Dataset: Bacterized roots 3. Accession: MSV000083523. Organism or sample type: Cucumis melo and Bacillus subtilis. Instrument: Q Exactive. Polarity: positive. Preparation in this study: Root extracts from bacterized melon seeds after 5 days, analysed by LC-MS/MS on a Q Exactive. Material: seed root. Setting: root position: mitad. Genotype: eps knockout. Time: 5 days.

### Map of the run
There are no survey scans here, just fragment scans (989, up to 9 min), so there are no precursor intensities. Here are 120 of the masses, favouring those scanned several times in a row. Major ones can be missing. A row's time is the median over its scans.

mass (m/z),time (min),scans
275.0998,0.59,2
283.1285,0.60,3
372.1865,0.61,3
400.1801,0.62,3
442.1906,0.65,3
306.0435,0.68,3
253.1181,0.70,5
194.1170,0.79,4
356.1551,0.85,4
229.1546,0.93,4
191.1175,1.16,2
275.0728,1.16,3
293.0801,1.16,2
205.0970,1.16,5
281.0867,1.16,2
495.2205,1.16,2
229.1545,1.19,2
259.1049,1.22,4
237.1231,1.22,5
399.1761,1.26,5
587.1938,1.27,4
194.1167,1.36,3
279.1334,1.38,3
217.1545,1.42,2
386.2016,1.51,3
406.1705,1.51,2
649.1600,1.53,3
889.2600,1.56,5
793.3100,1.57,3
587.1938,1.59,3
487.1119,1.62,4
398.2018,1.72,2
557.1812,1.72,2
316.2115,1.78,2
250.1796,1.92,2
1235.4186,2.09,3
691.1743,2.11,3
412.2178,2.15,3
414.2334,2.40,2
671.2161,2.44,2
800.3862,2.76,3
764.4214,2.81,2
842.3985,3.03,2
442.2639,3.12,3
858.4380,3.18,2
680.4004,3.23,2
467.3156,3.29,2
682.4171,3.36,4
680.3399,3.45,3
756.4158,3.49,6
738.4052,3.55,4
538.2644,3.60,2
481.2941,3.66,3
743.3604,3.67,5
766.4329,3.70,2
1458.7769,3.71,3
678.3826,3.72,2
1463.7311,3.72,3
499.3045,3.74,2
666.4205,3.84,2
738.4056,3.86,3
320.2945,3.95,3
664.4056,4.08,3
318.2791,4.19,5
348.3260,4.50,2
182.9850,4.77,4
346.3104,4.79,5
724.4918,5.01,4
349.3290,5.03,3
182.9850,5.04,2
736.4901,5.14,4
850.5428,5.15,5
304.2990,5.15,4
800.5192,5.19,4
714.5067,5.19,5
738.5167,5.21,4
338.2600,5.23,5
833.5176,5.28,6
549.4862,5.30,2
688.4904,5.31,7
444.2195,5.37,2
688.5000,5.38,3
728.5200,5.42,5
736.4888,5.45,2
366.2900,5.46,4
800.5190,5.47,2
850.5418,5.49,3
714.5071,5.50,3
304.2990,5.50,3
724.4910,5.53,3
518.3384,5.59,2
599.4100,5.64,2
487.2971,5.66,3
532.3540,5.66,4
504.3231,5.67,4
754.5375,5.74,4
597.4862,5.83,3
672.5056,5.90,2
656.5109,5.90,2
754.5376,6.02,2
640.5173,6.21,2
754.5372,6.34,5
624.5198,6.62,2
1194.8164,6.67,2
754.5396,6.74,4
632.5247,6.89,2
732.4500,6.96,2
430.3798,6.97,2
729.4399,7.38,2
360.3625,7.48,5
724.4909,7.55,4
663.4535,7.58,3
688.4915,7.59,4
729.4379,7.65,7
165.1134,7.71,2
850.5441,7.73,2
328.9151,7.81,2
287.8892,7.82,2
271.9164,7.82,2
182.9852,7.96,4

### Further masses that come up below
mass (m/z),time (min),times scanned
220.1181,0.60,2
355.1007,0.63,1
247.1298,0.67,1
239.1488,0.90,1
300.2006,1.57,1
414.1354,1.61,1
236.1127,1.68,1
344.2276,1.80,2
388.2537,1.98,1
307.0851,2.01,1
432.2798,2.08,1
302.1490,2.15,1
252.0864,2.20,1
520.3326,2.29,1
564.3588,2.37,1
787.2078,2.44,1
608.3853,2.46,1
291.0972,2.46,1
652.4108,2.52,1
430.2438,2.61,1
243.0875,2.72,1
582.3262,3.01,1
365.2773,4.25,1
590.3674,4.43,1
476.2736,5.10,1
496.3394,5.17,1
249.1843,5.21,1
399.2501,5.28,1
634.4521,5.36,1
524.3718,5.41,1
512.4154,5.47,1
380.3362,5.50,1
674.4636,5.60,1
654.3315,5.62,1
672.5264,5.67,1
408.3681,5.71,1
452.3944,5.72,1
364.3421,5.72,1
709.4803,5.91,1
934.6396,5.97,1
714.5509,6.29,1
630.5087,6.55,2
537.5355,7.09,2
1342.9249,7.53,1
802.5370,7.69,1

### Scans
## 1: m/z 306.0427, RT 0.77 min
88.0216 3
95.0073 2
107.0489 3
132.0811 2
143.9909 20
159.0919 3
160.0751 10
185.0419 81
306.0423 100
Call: Likely CN(C)C(=S)SC1OC(CO)C(O)C(O)C1O (C9H17NO5S2, [M+Na]+).
Assigned peaks: 306.0423 = C9H17NNaO5S2+ precursor; 143.9909 = C3H7NNaS2+; 88.0216 = C3H6NS+
Possible structures for C9H17NO5S2 [M+Na]+ (probability): CN(C)C(=S)SC1OC(CO)C(O)C(O)C1O, p=0.75; none of these, p=0.25

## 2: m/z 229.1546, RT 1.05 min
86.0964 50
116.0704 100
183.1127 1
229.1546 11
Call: Tentatively H-Ile-Pro-OH, CCC(C)C(N)C(=O)N1CCCC1C(=O)O or a related isomer (C11H20N2O3, [M+H]+). Likely class: Carboxylic acids and derivatives.
Assigned peaks: 229.1546 = C11H21N2O3+ precursor; 116.0704 = C5H10NO2+; 86.0964 = C5H12N+
Possible structures for C11H20N2O3 [M+H]+ (probability): H-Ile-Pro-OH, CCC(C)C(N)C(=O)N1CCCC1C(=O)O, p=0.43; Leucylproline, CC(C)CC(N)C(=O)N1CCCC1C(=O)O, p=0.24; none of these, p=0.33

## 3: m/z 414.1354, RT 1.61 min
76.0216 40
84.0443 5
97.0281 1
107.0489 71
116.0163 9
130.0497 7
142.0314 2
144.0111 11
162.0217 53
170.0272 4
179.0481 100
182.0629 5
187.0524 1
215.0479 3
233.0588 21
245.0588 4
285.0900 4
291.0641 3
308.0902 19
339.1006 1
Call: Tentatively S-(4-Hydroxybenzyl)glutathione, NC(CCC(=O)NC(CSCc1ccc(O)cc1)C(=O)NCC(=O)O)C(=O)O or a related isomer (C17H23N3O7S, [M+H]+).
Assigned peaks: 308.0902 = C10H18N3O6S+; 245.0588 = C9H13N2O4S+; 182.0629 = C9H12NOS+; 162.0217 = C5H8NO3S+; 144.0111 = C5H6NO2S+; 130.0497 = C5H8NO3+; 116.0163 = C4H6NOS+; 107.0489 = C7H7O+; 84.0443 = C4H6NO+; 76.0216 = C2H6NS+
Possible structures for C17H23N3O7S [M+H]+ (probability): S-(4-Hydroxybenzyl)glutathione, NC(CCC(=O)NC(CSCc1ccc(O)cc1)C(=O)NCC(=O)O)C(=O)O, p=0.17; NC(CCC(=O)NC(CSCc1ccccc1O)C(=O)NCC(=O)O)C(=O)O, p=0.03; none of these, p=0.80

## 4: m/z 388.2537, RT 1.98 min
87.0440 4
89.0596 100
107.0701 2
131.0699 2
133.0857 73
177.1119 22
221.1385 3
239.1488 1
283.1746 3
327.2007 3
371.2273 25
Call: C16H34O9, seen as [M+NH4]+; assigned to Octaethylene glycol, OCCOCCOCCOCCOCCOCCOCCOCCO.
Assigned peaks: 371.2273 = C16H35O9+; 177.1119 = C8H17O4+ (*CCOCCOCCOCCO); 133.0857 = C6H13O3+ (*CCOCCOCCO); 89.0596 = C4H9O2+ (*CCOCCO); 87.0440 = C4H7O2+
Possible structures for C16H34O9 [M+NH4]+ (probability): Octaethylene glycol, OCCOCCOCCOCCOCCOCCOCCOCCO, p=0.91; none of these, p=0.09

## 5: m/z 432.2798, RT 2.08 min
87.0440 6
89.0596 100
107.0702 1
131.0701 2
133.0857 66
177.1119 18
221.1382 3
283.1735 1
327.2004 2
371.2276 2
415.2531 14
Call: Likely Nonaethylene glycol, OCCOCCOCCOCCOCCOCCOCCOCCOCCO (C18H38O10, [M+NH4]+).
Assigned peaks: 415.2531 = C18H39O10+; 177.1119 = C8H17O4+ (*CCOCCOCCOCCO); 133.0857 = C6H13O3+ (*CCOCCOCCO); 89.0596 = C4H9O2+ (*CCOCCO); 87.0440 = C4H7O2+
Possible structures for C18H38O10 [M+NH4]+ (probability): Nonaethylene glycol, OCCOCCOCCOCCOCCOCCOCCOCCOCCO, p=0.88; none of these, p=0.12

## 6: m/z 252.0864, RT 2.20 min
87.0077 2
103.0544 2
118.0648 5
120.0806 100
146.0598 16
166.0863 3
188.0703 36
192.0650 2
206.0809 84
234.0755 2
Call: Likely n-carboxyacetyl-d-phenylalanine, O=C(O)CC(=O)NC(Cc1ccccc1)C(=O)O (C12H13NO5, [M+H]+).
Assigned peaks: 206.0809 = C11H12NO3+; 188.0703 = C11H10NO2+; 146.0598 = C9H8NO+; 120.0806 = C8H10N+ phenylalanine immonium; 118.0648 = C8H8N+
Possible structures for C12H13NO5 [M+H]+ (probability): n-carboxyacetyl-d-phenylalanine, O=C(O)CC(=O)NC(Cc1ccccc1)C(=O)O, p=0.75; none of these, p=0.25

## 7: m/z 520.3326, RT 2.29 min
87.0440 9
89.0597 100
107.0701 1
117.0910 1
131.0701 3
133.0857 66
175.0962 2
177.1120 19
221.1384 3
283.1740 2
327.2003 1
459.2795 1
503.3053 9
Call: [M+NH4]+, C22H46O12, OCCOCCOCCOCCOCCOCCOCCOCCOCCOCCOCCO, undecaethylene glycol [level 2].
Assigned peaks: 503.3053 = C22H47O12+; 221.1384 = C10H21O5+ (*CCOCCOCCOCCOCCO); 177.1120 = C8H17O4+ (*CCOCCOCCOCCO); 175.0962 = C8H15O4+; 133.0857 = C6H13O3+ (*CCOCCOCCO); 131.0701 = C6H11O3+; 89.0597 = C4H9O2+ (*CCOCCO); 87.0440 = C4H7O2+

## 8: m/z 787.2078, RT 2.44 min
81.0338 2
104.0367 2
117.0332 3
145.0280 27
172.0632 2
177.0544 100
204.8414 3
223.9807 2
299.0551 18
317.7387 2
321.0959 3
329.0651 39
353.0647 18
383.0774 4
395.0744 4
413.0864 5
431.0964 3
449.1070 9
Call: [M+H]+ of C37H38O19: COc1cc(C=CC(=O)OCC2OC(OC3C(c4c(O)cc5oc(-c6ccc(O)c(O)c6)cc(=O)c5c4O)OC(CO)C(O)C3O)C(O)C(O)C2O)ccc1O, or an isomer much like it.
Assigned peaks: 449.1070 = C21H21O11+; 413.0864 = C21H17O9+; 383.0774 = C20H15O8+; 353.0647 = C19H13O7+; 329.0651 = C17H13O7+; 299.0551 = C16H11O6+; 177.0544 = C10H9O3+; 145.0280 = C9H5O2+
Possible structures for C37H38O19 [M+H]+ (probability): COc1cc(C=CC(=O)OCC2OC(OC3C(c4c(O)cc5oc(-c6ccc(O)c(O)c6)cc(=O)c5c4O)OC(CO)C(O)C3O)C(O)C(O)C2O)ccc1O, p=0.19; 7-O-(6-feruoylglucosyl)isoorientin, COc1cc(C=CC(=O)OCC2OC(Oc3cc4oc(-c5ccc(O)c(O)c5)cc(=O)c4c(O)c3C3OC(CO)C(O)C(O)C3O)C(O)C(O)C2O)ccc1O, p=0.08; none of these, p=0.73

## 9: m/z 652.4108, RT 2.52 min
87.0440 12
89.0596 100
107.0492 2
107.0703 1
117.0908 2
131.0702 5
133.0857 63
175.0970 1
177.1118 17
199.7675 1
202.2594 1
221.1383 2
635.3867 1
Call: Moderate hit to HO-PEG14-OH, OCCOCCOCCOCCOCCOCCOCCOCCOCCOCCOCCOCCOCCOCCO; C28H58O15 as [M+NH4]+. The formula is firmer than the structure.
Assigned peaks: 635.3867 = C28H59O15+; 221.1383 = C10H21O5+; 177.1118 = C8H17O4+; 175.0970 = C8H15O4+; 133.0857 = C6H13O3+; 131.0702 = C6H11O3+; 117.0908 = C6H13O2+; 89.0596 = C4H9O2+; 87.0440 = C4H7O2+

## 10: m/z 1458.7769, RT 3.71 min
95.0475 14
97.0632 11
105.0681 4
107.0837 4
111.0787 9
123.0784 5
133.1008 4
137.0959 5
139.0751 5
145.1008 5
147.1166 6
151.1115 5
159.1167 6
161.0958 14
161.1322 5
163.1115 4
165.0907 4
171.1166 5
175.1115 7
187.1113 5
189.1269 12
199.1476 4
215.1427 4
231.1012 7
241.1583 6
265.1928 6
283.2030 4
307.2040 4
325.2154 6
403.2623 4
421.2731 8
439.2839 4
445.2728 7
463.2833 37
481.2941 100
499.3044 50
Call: Tentatively Cucurbitacin B 2-O-beta-D-glucoside, CC(=O)OC(C)(C)C=CC(=O)C(C)(O)C1C(O)CC2(C)C3CC=C4C(CC(OC5OC(CO)C(O)C(O)C5O)C(=O)C4(C)C)C3(C)C(=O)CC12C or a related isomer (C38H56O13, [2M+NH4]+). Another ion of the same compound would help confirm this.
Assigned peaks: 499.3044 = C30H43O6+; 481.2941 = C30H41O5+; 463.2833 = C30H39O4+; 445.2728 = C30H37O3+; 421.2731 = C28H37O3+; 325.2154 = C22H29O2+; 241.1583 = C17H21O+; 231.1012 = C14H15O3+; 189.1269 = C13H17O+; 187.1113 = C13H15O+; 175.1115 = C12H15O+; 171.1166 = C13H15+; 163.1115 = C11H15O+; 161.1322 = C12H17+; 161.0958 = C11H13O+; 159.1167 = C12H15+; 151.1115 = C10H15O+; 147.1166 = C11H15+; 145.1008 = C11H13+; 139.0751 = C8H11O2+; 137.0959 = C9H13O+

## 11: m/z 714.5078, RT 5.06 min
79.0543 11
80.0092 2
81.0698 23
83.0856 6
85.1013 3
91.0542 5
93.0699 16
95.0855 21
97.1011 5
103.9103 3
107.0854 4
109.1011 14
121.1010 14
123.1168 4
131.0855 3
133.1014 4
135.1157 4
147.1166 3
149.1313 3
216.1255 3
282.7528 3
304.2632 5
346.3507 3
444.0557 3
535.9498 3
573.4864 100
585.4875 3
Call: Lipid: PE 34:3 (C39H72NO8P, [M+H]+).
Assigned peaks: 573.4864 = C37H65O4+; 304.2632 = C20H34NO+; 121.1010 = C9H13+; 109.1011 = C8H13+; 107.0854 = C8H11+; 97.1011 = C7H13+; 95.0855 = C7H11+; 93.0699 = C7H9+; 91.0542 = C7H7+; 83.0856 = C6H11+; 81.0698 = C6H9+; 79.0543 = C6H7+

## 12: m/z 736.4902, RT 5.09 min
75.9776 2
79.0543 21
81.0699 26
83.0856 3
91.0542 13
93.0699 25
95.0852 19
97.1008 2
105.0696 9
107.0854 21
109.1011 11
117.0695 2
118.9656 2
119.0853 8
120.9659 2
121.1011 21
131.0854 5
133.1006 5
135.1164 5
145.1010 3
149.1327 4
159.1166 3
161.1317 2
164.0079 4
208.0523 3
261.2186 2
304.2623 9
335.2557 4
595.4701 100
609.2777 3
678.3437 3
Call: Elutes with scan 11, and together they fit one molecule, C39H72NO8P, as [M+H]+ there and [M+Na]+ here. Going by this scan only: Level 3: PE 36:6 | C41H70NO8P | [M+H]+.
Assigned peaks: 304.2623 = C20H34NO+; 135.1164 = C10H15+; 133.1006 = C10H13+; 131.0854 = C10H11+; 121.1011 = C9H13+; 119.0853 = C9H11+; 109.1011 = C8H13+; 107.0854 = C8H11+; 105.0696 = C8H9+; 95.0852 = C7H11+; 93.0699 = C7H9+; 91.0542 = C7H7+; 81.0699 = C6H9+; 79.0543 = C6H7+

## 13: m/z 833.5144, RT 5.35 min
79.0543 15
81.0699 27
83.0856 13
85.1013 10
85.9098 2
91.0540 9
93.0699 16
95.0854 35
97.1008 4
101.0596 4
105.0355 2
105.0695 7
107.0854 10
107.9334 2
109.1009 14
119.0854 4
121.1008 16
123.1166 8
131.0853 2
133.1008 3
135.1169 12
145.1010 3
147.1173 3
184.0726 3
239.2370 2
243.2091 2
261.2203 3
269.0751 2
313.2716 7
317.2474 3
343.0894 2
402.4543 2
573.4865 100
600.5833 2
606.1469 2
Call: A weak lead: PI 34:3, C43H77O13P, [M+H]+.
Assigned peaks: 573.4865 = C37H65O4+; 135.1169 = C10H15+; 123.1166 = C9H15+; 121.1008 = C9H13+; 119.0854 = C9H11+; 109.1009 = C8H13+; 107.0854 = C8H11+; 105.0695 = C8H9+; 95.0854 = C7H11+; 93.0699 = C7H9+; 91.0540 = C7H7+; 85.1013 = C6H13+; 83.0856 = C6H11+; 81.0699 = C6H9+; 79.0543 = C6H7+

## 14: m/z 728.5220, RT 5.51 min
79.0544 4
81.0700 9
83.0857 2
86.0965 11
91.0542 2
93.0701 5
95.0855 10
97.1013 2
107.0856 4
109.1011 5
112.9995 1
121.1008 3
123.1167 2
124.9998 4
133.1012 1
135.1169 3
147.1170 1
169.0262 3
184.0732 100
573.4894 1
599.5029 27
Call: PC 32:3, C40H74NO8P, [M+H]+; phosphatidylcholine by its class-specific fragments.
Assigned peaks: 599.5029 = C39H67O4+; 184.0732 = C5H15NO4P+; 124.9998 = C2H6O4P+; 109.1011 = C8H13+; 107.0856 = C8H11+; 95.0855 = C7H11+; 93.0701 = C7H9+; 86.0965 = C5H12N+; 81.0700 = C6H9+

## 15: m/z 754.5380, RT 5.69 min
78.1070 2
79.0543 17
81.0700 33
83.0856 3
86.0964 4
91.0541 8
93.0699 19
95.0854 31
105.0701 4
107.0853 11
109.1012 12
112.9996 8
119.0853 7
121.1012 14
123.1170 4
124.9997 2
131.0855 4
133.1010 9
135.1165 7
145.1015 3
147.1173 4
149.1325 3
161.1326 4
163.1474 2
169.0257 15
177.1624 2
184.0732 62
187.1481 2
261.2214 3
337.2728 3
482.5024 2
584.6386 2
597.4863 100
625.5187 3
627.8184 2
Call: Level 3: PC 34:4 | C42H76NO8P | [M+H]+.
Assigned peaks: 184.0732 = C5H15NO4P+; 169.0257 = C4H10O5P+; 147.1173 = C11H15+; 135.1165 = C10H15+; 133.1010 = C10H13+; 123.1170 = C9H15+; 121.1012 = C9H13+; 119.0853 = C9H11+; 112.9996 = CH6O4P+; 109.1012 = C8H13+; 107.0853 = C8H11+; 95.0854 = C7H11+; 93.0699 = C7H9+; 91.0541 = C7H7+; 81.0700 = C6H9+; 79.0543 = C6H7+

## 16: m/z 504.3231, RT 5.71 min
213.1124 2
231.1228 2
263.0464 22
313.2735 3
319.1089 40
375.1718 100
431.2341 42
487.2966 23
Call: [M+NH4]+ of C29H43O4P; best candidate, uncertain: CC(C)(C)c1cc2c(c(C(C)(C)C)c1)OP(=O)(O)Oc1c(cc(C(C)(C)C)cc1C(C)(C)C)C2.
Assigned peaks: 487.2966 = C29H44O4P+; 431.2341 = C25H36O4P+; 375.1718 = C21H28O4P+; 319.1089 = C17H20O4P+; 263.0464 = C13H12O4P+
Possible structures for C29H43O4P [M+NH4]+ (probability): CC(C)(C)c1cc2c(c(C(C)(C)C)c1)OP(=O)(O)Oc1c(cc(C(C)(C)C)cc1C(C)(C)C)C2, p=0.63; none of these, p=0.37

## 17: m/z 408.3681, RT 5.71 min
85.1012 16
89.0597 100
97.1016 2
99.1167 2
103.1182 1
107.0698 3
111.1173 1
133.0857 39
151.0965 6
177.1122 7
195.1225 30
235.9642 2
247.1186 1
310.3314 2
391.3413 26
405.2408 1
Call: Tentatively 2-[2-[2-(2-tetradecoxyethoxy)ethoxy]ethoxy]ethanol, CCCCCCCCCCCCCCOCCOCCOCCOCCO or a related isomer (C22H46O5, [M+NH4]+).
Assigned peaks: 391.3413 = C22H47O5+; 195.1225 = C8H19O5+; 151.0965 = C6H15O4+; 85.1012 = C6H13+

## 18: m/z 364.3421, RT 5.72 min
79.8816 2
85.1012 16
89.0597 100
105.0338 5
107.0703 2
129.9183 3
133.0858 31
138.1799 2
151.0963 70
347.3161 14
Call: Tentatively 2-[2-(2-tetradecoxyethoxy)ethoxy]ethanol, CCCCCCCCCCCCCCOCCOCCOCCO or a related isomer (C20H42O4, [M+NH4]+).
Assigned peaks: 347.3161 = C20H43O4+; 151.0963 = C6H15O4+; 85.1012 = C6H13+

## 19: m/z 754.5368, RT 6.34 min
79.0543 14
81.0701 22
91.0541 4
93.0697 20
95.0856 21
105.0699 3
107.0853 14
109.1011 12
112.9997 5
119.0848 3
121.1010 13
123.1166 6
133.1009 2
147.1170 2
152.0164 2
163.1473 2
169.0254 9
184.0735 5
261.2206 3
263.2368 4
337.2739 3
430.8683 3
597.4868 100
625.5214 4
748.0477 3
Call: Probably PA 39:5, C42H73O8P, as [M+NH4]+.
Assigned peaks: 625.5214 = C41H69O4+; 263.2368 = C18H31O+; 184.0735 = C5H15NO4P+; 169.0254 = C4H10O5P+; 123.1166 = C9H15+; 121.1010 = C9H13+; 112.9997 = CH6O4P+; 109.1011 = C8H13+; 107.0853 = C8H11+; 95.0856 = C7H11+; 93.0697 = C7H9+; 81.0701 = C6H9+; 79.0543 = C6H7+

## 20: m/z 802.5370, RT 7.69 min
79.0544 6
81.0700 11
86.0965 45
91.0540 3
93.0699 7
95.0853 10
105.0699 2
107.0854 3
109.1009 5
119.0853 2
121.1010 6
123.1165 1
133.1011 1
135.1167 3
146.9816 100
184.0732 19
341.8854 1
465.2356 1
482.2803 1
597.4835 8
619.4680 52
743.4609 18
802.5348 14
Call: Lipid PC 36:5 (C44H78NO8P, [M+Na]+); chains and positions are not fixed.
Assigned peaks: 802.5348 = C44H78NNaO8P+ precursor; 743.4609 = C41H69NaO8P+; 146.9816 = C2H5NaO4P+; 121.1010 = C9H13+; 109.1009 = C8H13+; 95.0853 = C7H11+; 93.0699 = C7H9+; 86.0965 = C5H12N+; 81.0700 = C6H9+; 79.0544 = C6H7+

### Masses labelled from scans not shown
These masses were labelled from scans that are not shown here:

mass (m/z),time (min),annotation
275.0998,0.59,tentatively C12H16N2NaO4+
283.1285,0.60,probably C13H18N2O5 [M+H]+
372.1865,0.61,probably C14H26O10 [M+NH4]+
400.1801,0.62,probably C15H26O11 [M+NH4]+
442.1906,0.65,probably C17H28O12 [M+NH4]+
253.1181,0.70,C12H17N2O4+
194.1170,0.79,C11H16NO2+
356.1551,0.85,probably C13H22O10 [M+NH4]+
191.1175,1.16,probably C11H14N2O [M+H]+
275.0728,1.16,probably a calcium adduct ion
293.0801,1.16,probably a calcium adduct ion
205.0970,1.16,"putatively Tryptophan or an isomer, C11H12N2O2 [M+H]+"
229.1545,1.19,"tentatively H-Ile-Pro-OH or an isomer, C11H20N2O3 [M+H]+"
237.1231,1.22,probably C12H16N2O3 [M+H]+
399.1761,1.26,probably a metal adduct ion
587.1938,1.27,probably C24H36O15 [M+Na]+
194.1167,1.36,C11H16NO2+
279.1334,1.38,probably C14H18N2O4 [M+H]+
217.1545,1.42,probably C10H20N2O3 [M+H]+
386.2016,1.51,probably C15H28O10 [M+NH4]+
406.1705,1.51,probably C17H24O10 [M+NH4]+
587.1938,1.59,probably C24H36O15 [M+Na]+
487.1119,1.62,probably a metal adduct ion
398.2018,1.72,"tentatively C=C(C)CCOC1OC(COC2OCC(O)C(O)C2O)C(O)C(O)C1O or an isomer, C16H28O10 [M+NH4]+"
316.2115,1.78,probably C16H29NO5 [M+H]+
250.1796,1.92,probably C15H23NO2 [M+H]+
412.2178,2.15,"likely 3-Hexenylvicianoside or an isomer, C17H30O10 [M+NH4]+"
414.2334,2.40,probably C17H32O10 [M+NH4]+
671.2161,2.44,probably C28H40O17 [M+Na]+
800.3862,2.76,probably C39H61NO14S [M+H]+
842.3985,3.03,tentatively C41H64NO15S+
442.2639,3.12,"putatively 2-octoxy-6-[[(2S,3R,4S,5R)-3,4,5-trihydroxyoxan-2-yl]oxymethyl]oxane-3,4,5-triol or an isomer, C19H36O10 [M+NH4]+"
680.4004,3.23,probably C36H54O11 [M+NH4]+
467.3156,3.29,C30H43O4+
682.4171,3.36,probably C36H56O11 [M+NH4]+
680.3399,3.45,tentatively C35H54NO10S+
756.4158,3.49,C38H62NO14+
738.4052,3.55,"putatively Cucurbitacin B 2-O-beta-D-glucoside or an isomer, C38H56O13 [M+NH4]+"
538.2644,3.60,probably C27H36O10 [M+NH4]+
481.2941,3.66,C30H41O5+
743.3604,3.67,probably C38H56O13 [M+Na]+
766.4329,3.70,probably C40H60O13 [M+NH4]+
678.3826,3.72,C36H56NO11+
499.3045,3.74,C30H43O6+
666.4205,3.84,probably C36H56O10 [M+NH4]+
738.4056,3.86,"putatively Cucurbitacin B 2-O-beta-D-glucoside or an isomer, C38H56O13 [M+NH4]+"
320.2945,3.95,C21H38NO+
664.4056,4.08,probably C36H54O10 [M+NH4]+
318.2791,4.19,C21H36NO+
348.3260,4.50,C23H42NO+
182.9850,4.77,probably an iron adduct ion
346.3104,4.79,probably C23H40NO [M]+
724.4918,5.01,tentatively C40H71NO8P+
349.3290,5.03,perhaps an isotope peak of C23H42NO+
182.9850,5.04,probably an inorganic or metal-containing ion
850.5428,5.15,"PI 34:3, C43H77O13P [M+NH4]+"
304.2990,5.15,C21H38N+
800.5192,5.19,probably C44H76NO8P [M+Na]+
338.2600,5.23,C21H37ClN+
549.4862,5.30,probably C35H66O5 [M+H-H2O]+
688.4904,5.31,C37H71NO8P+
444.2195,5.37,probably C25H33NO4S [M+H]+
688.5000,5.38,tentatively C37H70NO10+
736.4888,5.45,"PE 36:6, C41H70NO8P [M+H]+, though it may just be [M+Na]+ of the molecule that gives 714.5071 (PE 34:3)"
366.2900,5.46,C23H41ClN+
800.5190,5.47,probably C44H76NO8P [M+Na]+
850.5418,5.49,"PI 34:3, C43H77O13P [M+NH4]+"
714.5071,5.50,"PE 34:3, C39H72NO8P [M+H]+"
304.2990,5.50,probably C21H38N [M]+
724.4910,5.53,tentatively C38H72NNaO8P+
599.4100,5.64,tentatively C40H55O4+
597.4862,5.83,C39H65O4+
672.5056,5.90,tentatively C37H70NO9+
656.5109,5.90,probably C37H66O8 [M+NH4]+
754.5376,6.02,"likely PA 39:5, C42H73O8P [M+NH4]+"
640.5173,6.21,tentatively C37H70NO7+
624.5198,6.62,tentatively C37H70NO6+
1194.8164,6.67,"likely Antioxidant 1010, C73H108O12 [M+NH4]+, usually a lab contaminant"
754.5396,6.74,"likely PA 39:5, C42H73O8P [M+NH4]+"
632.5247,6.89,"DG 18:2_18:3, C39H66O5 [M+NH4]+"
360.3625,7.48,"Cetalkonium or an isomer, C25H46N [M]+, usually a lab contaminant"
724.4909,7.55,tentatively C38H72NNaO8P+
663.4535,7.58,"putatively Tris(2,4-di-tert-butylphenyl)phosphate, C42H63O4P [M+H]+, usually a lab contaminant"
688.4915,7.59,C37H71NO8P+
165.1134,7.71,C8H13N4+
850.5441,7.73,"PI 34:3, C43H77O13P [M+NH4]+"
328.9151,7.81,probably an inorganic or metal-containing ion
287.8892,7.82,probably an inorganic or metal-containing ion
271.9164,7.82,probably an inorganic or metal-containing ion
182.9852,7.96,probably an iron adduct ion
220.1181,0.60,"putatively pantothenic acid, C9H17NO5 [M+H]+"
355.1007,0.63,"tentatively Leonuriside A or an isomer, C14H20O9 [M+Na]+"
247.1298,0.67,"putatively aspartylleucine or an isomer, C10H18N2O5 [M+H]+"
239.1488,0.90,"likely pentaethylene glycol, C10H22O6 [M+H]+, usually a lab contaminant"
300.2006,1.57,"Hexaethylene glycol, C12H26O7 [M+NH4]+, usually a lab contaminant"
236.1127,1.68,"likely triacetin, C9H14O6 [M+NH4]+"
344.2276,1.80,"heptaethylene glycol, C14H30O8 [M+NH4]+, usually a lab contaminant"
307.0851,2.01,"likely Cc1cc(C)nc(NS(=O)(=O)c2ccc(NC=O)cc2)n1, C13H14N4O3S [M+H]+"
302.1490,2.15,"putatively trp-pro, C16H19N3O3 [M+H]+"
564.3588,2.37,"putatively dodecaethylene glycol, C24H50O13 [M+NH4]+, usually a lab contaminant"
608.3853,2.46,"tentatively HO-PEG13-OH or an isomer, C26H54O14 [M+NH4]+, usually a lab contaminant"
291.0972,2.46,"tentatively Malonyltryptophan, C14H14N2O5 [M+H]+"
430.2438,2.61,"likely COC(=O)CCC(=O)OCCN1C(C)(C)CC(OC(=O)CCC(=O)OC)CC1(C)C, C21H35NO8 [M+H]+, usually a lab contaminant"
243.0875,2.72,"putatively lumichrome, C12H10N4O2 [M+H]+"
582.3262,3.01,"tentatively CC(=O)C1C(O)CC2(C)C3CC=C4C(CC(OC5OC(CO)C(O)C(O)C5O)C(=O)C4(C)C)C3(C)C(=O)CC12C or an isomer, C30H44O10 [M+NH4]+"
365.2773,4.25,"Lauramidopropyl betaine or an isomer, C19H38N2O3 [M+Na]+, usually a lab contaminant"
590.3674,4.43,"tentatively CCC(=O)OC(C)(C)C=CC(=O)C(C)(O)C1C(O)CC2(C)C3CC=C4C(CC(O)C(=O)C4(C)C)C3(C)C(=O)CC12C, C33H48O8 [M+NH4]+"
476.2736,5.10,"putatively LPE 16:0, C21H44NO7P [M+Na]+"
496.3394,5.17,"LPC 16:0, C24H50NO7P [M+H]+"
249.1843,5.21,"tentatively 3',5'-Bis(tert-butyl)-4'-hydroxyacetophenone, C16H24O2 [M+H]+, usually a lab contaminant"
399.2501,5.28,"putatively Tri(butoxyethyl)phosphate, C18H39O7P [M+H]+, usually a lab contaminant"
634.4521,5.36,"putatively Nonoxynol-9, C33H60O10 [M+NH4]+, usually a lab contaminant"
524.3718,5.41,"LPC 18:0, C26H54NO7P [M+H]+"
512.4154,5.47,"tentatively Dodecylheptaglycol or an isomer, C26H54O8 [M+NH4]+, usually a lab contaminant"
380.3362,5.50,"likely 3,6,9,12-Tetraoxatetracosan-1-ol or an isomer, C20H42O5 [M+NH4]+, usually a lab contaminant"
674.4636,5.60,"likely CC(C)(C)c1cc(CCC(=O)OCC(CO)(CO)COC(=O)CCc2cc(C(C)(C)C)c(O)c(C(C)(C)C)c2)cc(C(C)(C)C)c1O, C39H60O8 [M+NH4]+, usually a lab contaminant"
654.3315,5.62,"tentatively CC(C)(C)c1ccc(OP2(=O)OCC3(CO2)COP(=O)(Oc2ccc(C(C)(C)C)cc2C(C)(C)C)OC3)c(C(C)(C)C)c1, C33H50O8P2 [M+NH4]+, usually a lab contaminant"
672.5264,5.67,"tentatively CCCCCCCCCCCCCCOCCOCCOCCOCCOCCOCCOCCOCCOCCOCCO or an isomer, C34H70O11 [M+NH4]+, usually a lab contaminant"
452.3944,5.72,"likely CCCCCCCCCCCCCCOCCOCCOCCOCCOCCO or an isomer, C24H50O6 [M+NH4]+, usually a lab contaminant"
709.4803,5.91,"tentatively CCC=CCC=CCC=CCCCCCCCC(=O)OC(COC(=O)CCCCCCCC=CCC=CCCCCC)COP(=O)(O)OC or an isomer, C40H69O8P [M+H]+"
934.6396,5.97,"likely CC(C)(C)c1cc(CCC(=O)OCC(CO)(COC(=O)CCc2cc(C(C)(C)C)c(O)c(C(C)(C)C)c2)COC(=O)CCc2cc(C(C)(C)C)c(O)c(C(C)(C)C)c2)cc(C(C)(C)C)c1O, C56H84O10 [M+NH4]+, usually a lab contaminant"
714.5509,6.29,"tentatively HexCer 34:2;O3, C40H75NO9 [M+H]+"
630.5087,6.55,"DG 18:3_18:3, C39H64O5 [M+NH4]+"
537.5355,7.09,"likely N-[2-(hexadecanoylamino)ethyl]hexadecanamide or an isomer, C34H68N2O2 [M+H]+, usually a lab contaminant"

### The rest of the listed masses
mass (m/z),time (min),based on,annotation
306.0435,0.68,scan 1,"likely CN(C)C(=S)SC1OC(CO)C(O)C(O)C1O, C9H17NO5S2 [M+Na]+"
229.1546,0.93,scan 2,"tentatively H-Ile-Pro-OH or an isomer, C11H20N2O3 [M+H]+"
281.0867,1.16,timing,probably [M+2Na-H]+ of the molecule that gives 237.1231 (C12H16N2O3)
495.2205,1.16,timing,probably [2M+Na]+ of the molecule that gives 237.1231 (C12H16N2O3)
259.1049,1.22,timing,probably [M+Na]+ of the molecule that gives 237.1231 (C12H16N2O3)
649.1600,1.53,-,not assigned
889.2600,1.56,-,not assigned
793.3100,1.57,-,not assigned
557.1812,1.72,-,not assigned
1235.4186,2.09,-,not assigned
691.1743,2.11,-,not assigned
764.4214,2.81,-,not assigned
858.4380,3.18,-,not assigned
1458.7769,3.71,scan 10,"tentatively Cucurbitacin B 2-O-beta-D-glucoside or an isomer, C38H56O13 [2M+NH4]+"
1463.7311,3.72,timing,probably [2M+Na]+ of the molecule that gives 1458.7769 (tentatively Cucurbitacin B 2-O-beta-D-glucoside or an isomer)
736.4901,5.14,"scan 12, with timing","PE 36:6, C41H70NO8P [M+H]+, though it may just be [M+Na]+ of the molecule that gives 714.5067 (PE 34:3)"
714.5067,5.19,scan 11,"PE 34:3, C39H72NO8P [M+H]+"
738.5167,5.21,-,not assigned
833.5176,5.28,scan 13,"tentatively PI 34:3, C43H77O13P [M+H]+"
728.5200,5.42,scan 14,"PC 32:3, C40H74NO8P [M+H]+"
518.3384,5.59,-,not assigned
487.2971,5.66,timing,"probably [M+H]+ of the molecule that gives 504.3231 (C29H43O4P), usually a lab contaminant"
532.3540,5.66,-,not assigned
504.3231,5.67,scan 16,"tentatively CC(C)(C)c1cc2c(c(C(C)(C)C)c1)OP(=O)(O)Oc1c(cc(C(C)(C)C)cc1C(C)(C)C)C2, C29H43O4P [M+NH4]+, usually a lab contaminant"
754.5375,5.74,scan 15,"PC 34:4, C42H76NO8P [M+H]+"
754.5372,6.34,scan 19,"likely PA 39:5, C42H73O8P [M+NH4]+"
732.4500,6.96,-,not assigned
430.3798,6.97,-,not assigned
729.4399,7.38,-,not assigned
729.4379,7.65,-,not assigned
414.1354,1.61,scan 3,"tentatively S-(4-Hydroxybenzyl)glutathione or an isomer, C17H23N3O7S [M+H]+"
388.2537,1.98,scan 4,"Octaethylene glycol, C16H34O9 [M+NH4]+, usually a lab contaminant"
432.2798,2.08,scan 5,"likely Nonaethylene glycol, C18H38O10 [M+NH4]+, usually a lab contaminant"
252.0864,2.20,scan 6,"likely n-carboxyacetyl-d-phenylalanine, C12H13NO5 [M+H]+"
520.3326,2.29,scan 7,"putatively undecaethylene glycol, C22H46O12 [M+NH4]+, usually a lab contaminant"
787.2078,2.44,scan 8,"COc1cc(C=CC(=O)OCC2OC(OC3C(c4c(O)cc5oc(-c6ccc(O)c(O)c6)cc(=O)c5c4O)OC(CO)C(O)C3O)C(O)C(O)C2O)ccc1O or an isomer, C37H38O19 [M+H]+"
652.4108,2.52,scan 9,"tentatively HO-PEG14-OH or an isomer, C28H58O15 [M+NH4]+, usually a lab contaminant"
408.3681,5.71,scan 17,"tentatively 2-[2-[2-(2-tetradecoxyethoxy)ethoxy]ethoxy]ethanol or an isomer, C22H46O5 [M+NH4]+, usually a lab contaminant"
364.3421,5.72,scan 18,"tentatively 2-[2-(2-tetradecoxyethoxy)ethoxy]ethanol or an isomer, C20H42O4 [M+NH4]+, usually a lab contaminant"
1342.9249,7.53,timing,"probably [2M+NH4]+ of the molecule that gives 663.4535 (putatively Tris(2,4-di-tert-butylphenyl)phosphate), usually a lab contaminant"
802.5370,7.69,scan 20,"PC 36:5, C44H78NO8P [M+Na]+"

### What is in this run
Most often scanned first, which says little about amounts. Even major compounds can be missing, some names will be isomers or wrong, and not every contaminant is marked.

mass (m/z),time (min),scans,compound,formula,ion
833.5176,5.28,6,tentatively PI 34:3,C43H77O13P,[M+H]+
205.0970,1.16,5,putatively Tryptophan or an isomer,C11H12N2O2,[M+H]+
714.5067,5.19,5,PE 34:3,C39H72NO8P,[M+H]+
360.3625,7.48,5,"Cetalkonium or an isomer, usually a lab contaminant",C25H46N,[M]+
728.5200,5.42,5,PC 32:3,C40H74NO8P,[M+H]+
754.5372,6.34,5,likely PA 39:5,C42H73O8P,[M+NH4]+
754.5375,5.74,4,PC 34:4,C42H76NO8P,[M+H]+
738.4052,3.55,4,putatively Cucurbitacin B 2-O-beta-D-glucoside or an isomer,C38H56O13,[M+NH4]+
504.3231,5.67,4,"tentatively CC(C)(C)c1cc2c(c(C(C)(C)C)c1)OP(=O)(O)Oc1c(cc(C(C)(C)C)cc1C(C)(C)C)C2, usually a lab contaminant",C29H43O4P,[M+NH4]+
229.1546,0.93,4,tentatively H-Ile-Pro-OH or an isomer,C11H20N2O3,[M+H]+
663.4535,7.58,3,"putatively Tris(2,4-di-tert-butylphenyl)phosphate, usually a lab contaminant",C42H63O4P,[M+H]+
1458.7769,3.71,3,tentatively Cucurbitacin B 2-O-beta-D-glucoside or an isomer,C38H56O13,[2M+NH4]+
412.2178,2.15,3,likely 3-Hexenylvicianoside or an isomer,C17H30O10,[M+NH4]+
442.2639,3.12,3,"putatively 2-octoxy-6-[[(2S,3R,4S,5R)-3,4,5-trihydroxyoxan-2-yl]oxymethyl]oxane-3,4,5-triol or an isomer",C19H36O10,[M+NH4]+
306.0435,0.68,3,likely CN(C)C(=S)SC1OC(CO)C(O)C(O)C1O,C9H17NO5S2,[M+Na]+
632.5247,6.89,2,DG 18:2_18:3,C39H66O5,[M+NH4]+
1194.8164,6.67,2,"likely Antioxidant 1010, usually a lab contaminant",C73H108O12,[M+NH4]+
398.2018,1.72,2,tentatively C=C(C)CCOC1OC(COC2OCC(O)C(O)C2O)C(O)C(O)C1O or an isomer,C16H28O10,[M+NH4]+
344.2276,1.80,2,"heptaethylene glycol, usually a lab contaminant",C14H30O8,[M+NH4]+
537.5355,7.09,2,"likely N-[2-(hexadecanoylamino)ethyl]hexadecanamide or an isomer, usually a lab contaminant",C34H68N2O2,[M+H]+
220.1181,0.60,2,putatively pantothenic acid,C9H17NO5,[M+H]+
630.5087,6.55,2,DG 18:3_18:3,C39H64O5,[M+NH4]+
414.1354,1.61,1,tentatively S-(4-Hydroxybenzyl)glutathione or an isomer,C17H23N3O7S,[M+H]+
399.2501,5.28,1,"putatively Tri(butoxyethyl)phosphate, usually a lab contaminant",C18H39O7P,[M+H]+
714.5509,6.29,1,tentatively HexCer 34:2;O3,C40H75NO9,[M+H]+
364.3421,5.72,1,"tentatively 2-[2-(2-tetradecoxyethoxy)ethoxy]ethanol or an isomer, usually a lab contaminant",C20H42O4,[M+NH4]+
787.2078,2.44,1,COc1cc(C=CC(=O)OCC2OC(OC3C(c4c(O)cc5oc(-c6ccc(O)c(O)c6)cc(=O)c5c4O)OC(CO)C(O)C3O)C(O)C(O)C2O)ccc1O or an isomer,C37H38O19,[M+H]+
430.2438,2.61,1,"likely COC(=O)CCC(=O)OCCN1C(C)(C)CC(OC(=O)CCC(=O)OC)CC1(C)C, usually a lab contaminant",C21H35NO8,[M+H]+
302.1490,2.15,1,putatively trp-pro,C16H19N3O3,[M+H]+
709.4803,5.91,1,tentatively CCC=CCC=CCC=CCCCCCCCC(=O)OC(COC(=O)CCCCCCCC=CCC=CCCCCC)COP(=O)(O)OC or an isomer,C40H69O8P,[M+H]+
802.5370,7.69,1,PC 36:5,C44H78NO8P,[M+Na]+
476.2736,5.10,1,putatively LPE 16:0,C21H44NO7P,[M+Na]+
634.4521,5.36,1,"putatively Nonoxynol-9, usually a lab contaminant",C33H60O10,[M+NH4]+
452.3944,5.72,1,"likely CCCCCCCCCCCCCCOCCOCCOCCOCCOCCO or an isomer, usually a lab contaminant",C24H50O6,[M+NH4]+
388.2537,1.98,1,"Octaethylene glycol, usually a lab contaminant",C16H34O9,[M+NH4]+
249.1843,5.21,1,"tentatively 3',5'-Bis(tert-butyl)-4'-hydroxyacetophenone, usually a lab contaminant",C16H24O2,[M+H]+
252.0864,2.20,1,likely n-carboxyacetyl-d-phenylalanine,C12H13NO5,[M+H]+
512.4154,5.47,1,"tentatively Dodecylheptaglycol or an isomer, usually a lab contaminant",C26H54O8,[M+NH4]+
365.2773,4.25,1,"Lauramidopropyl betaine or an isomer, usually a lab contaminant",C19H38N2O3,[M+Na]+
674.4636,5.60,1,"likely CC(C)(C)c1cc(CCC(=O)OCC(CO)(CO)COC(=O)CCc2cc(C(C)(C)C)c(O)c(C(C)(C)C)c2)cc(C(C)(C)C)c1O, usually a lab contaminant",C39H60O8,[M+NH4]+
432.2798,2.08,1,"likely Nonaethylene glycol, usually a lab contaminant",C18H38O10,[M+NH4]+
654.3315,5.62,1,"tentatively CC(C)(C)c1ccc(OP2(=O)OCC3(CO2)COP(=O)(Oc2ccc(C(C)(C)C)cc2C(C)(C)C)OC3)c(C(C)(C)C)c1, usually a lab contaminant",C33H50O8P2,[M+NH4]+
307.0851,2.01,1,likely Cc1cc(C)nc(NS(=O)(=O)c2ccc(NC=O)cc2)n1,C13H14N4O3S,[M+H]+
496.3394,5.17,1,LPC 16:0,C24H50NO7P,[M+H]+
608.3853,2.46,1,"tentatively HO-PEG13-OH or an isomer, usually a lab contaminant",C26H54O14,[M+NH4]+
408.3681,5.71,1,"tentatively 2-[2-[2-(2-tetradecoxyethoxy)ethoxy]ethoxy]ethanol or an isomer, usually a lab contaminant",C22H46O5,[M+NH4]+
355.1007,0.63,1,tentatively Leonuriside A or an isomer,C14H20O9,[M+Na]+
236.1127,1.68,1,likely triacetin,C9H14O6,[M+NH4]+
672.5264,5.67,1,"tentatively CCCCCCCCCCCCCCOCCOCCOCCOCCOCCOCCOCCOCCOCCOCCO or an isomer, usually a lab contaminant",C34H70O11,[M+NH4]+
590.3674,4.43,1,tentatively CCC(=O)OC(C)(C)C=CC(=O)C(C)(O)C1C(O)CC2(C)C3CC=C4C(CC(O)C(=O)C4(C)C)C3(C)C(=O)CC12C,C33H48O8,[M+NH4]+
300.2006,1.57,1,"Hexaethylene glycol, usually a lab contaminant",C12H26O7,[M+NH4]+
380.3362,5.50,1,"likely 3,6,9,12-Tetraoxatetracosan-1-ol or an isomer, usually a lab contaminant",C20H42O5,[M+NH4]+
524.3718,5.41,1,LPC 18:0,C26H54NO7P,[M+H]+
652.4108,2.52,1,"tentatively HO-PEG14-OH or an isomer, usually a lab contaminant",C28H58O15,[M+NH4]+
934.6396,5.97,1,"likely CC(C)(C)c1cc(CCC(=O)OCC(CO)(COC(=O)CCc2cc(C(C)(C)C)c(O)c(C(C)(C)C)c2)COC(=O)CCc2cc(C(C)(C)C)c(O)c(C(C)(C)C)c2)cc(C(C)(C)C)c1O, usually a lab contaminant",C56H84O10,[M+NH4]+
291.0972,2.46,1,tentatively Malonyltryptophan,C14H14N2O5,[M+H]+
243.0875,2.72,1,putatively lumichrome,C12H10N4O2,[M+H]+
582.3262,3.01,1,tentatively CC(=O)C1C(O)CC2(C)C3CC=C4C(CC(OC5OC(CO)C(O)C(O)C5O)C(=O)C4(C)C)C3(C)C(=O)CC12C or an isomer,C30H44O10,[M+NH4]+
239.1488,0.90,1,"likely pentaethylene glycol, usually a lab contaminant",C10H22O6,[M+H]+
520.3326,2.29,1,"putatively undecaethylene glycol, usually a lab contaminant",C22H46O12,[M+NH4]+
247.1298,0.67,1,putatively aspartylleucine or an isomer,C10H18N2O5,[M+H]+
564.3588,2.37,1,"putatively dodecaethylene glycol, usually a lab contaminant",C24H50O13,[M+NH4]+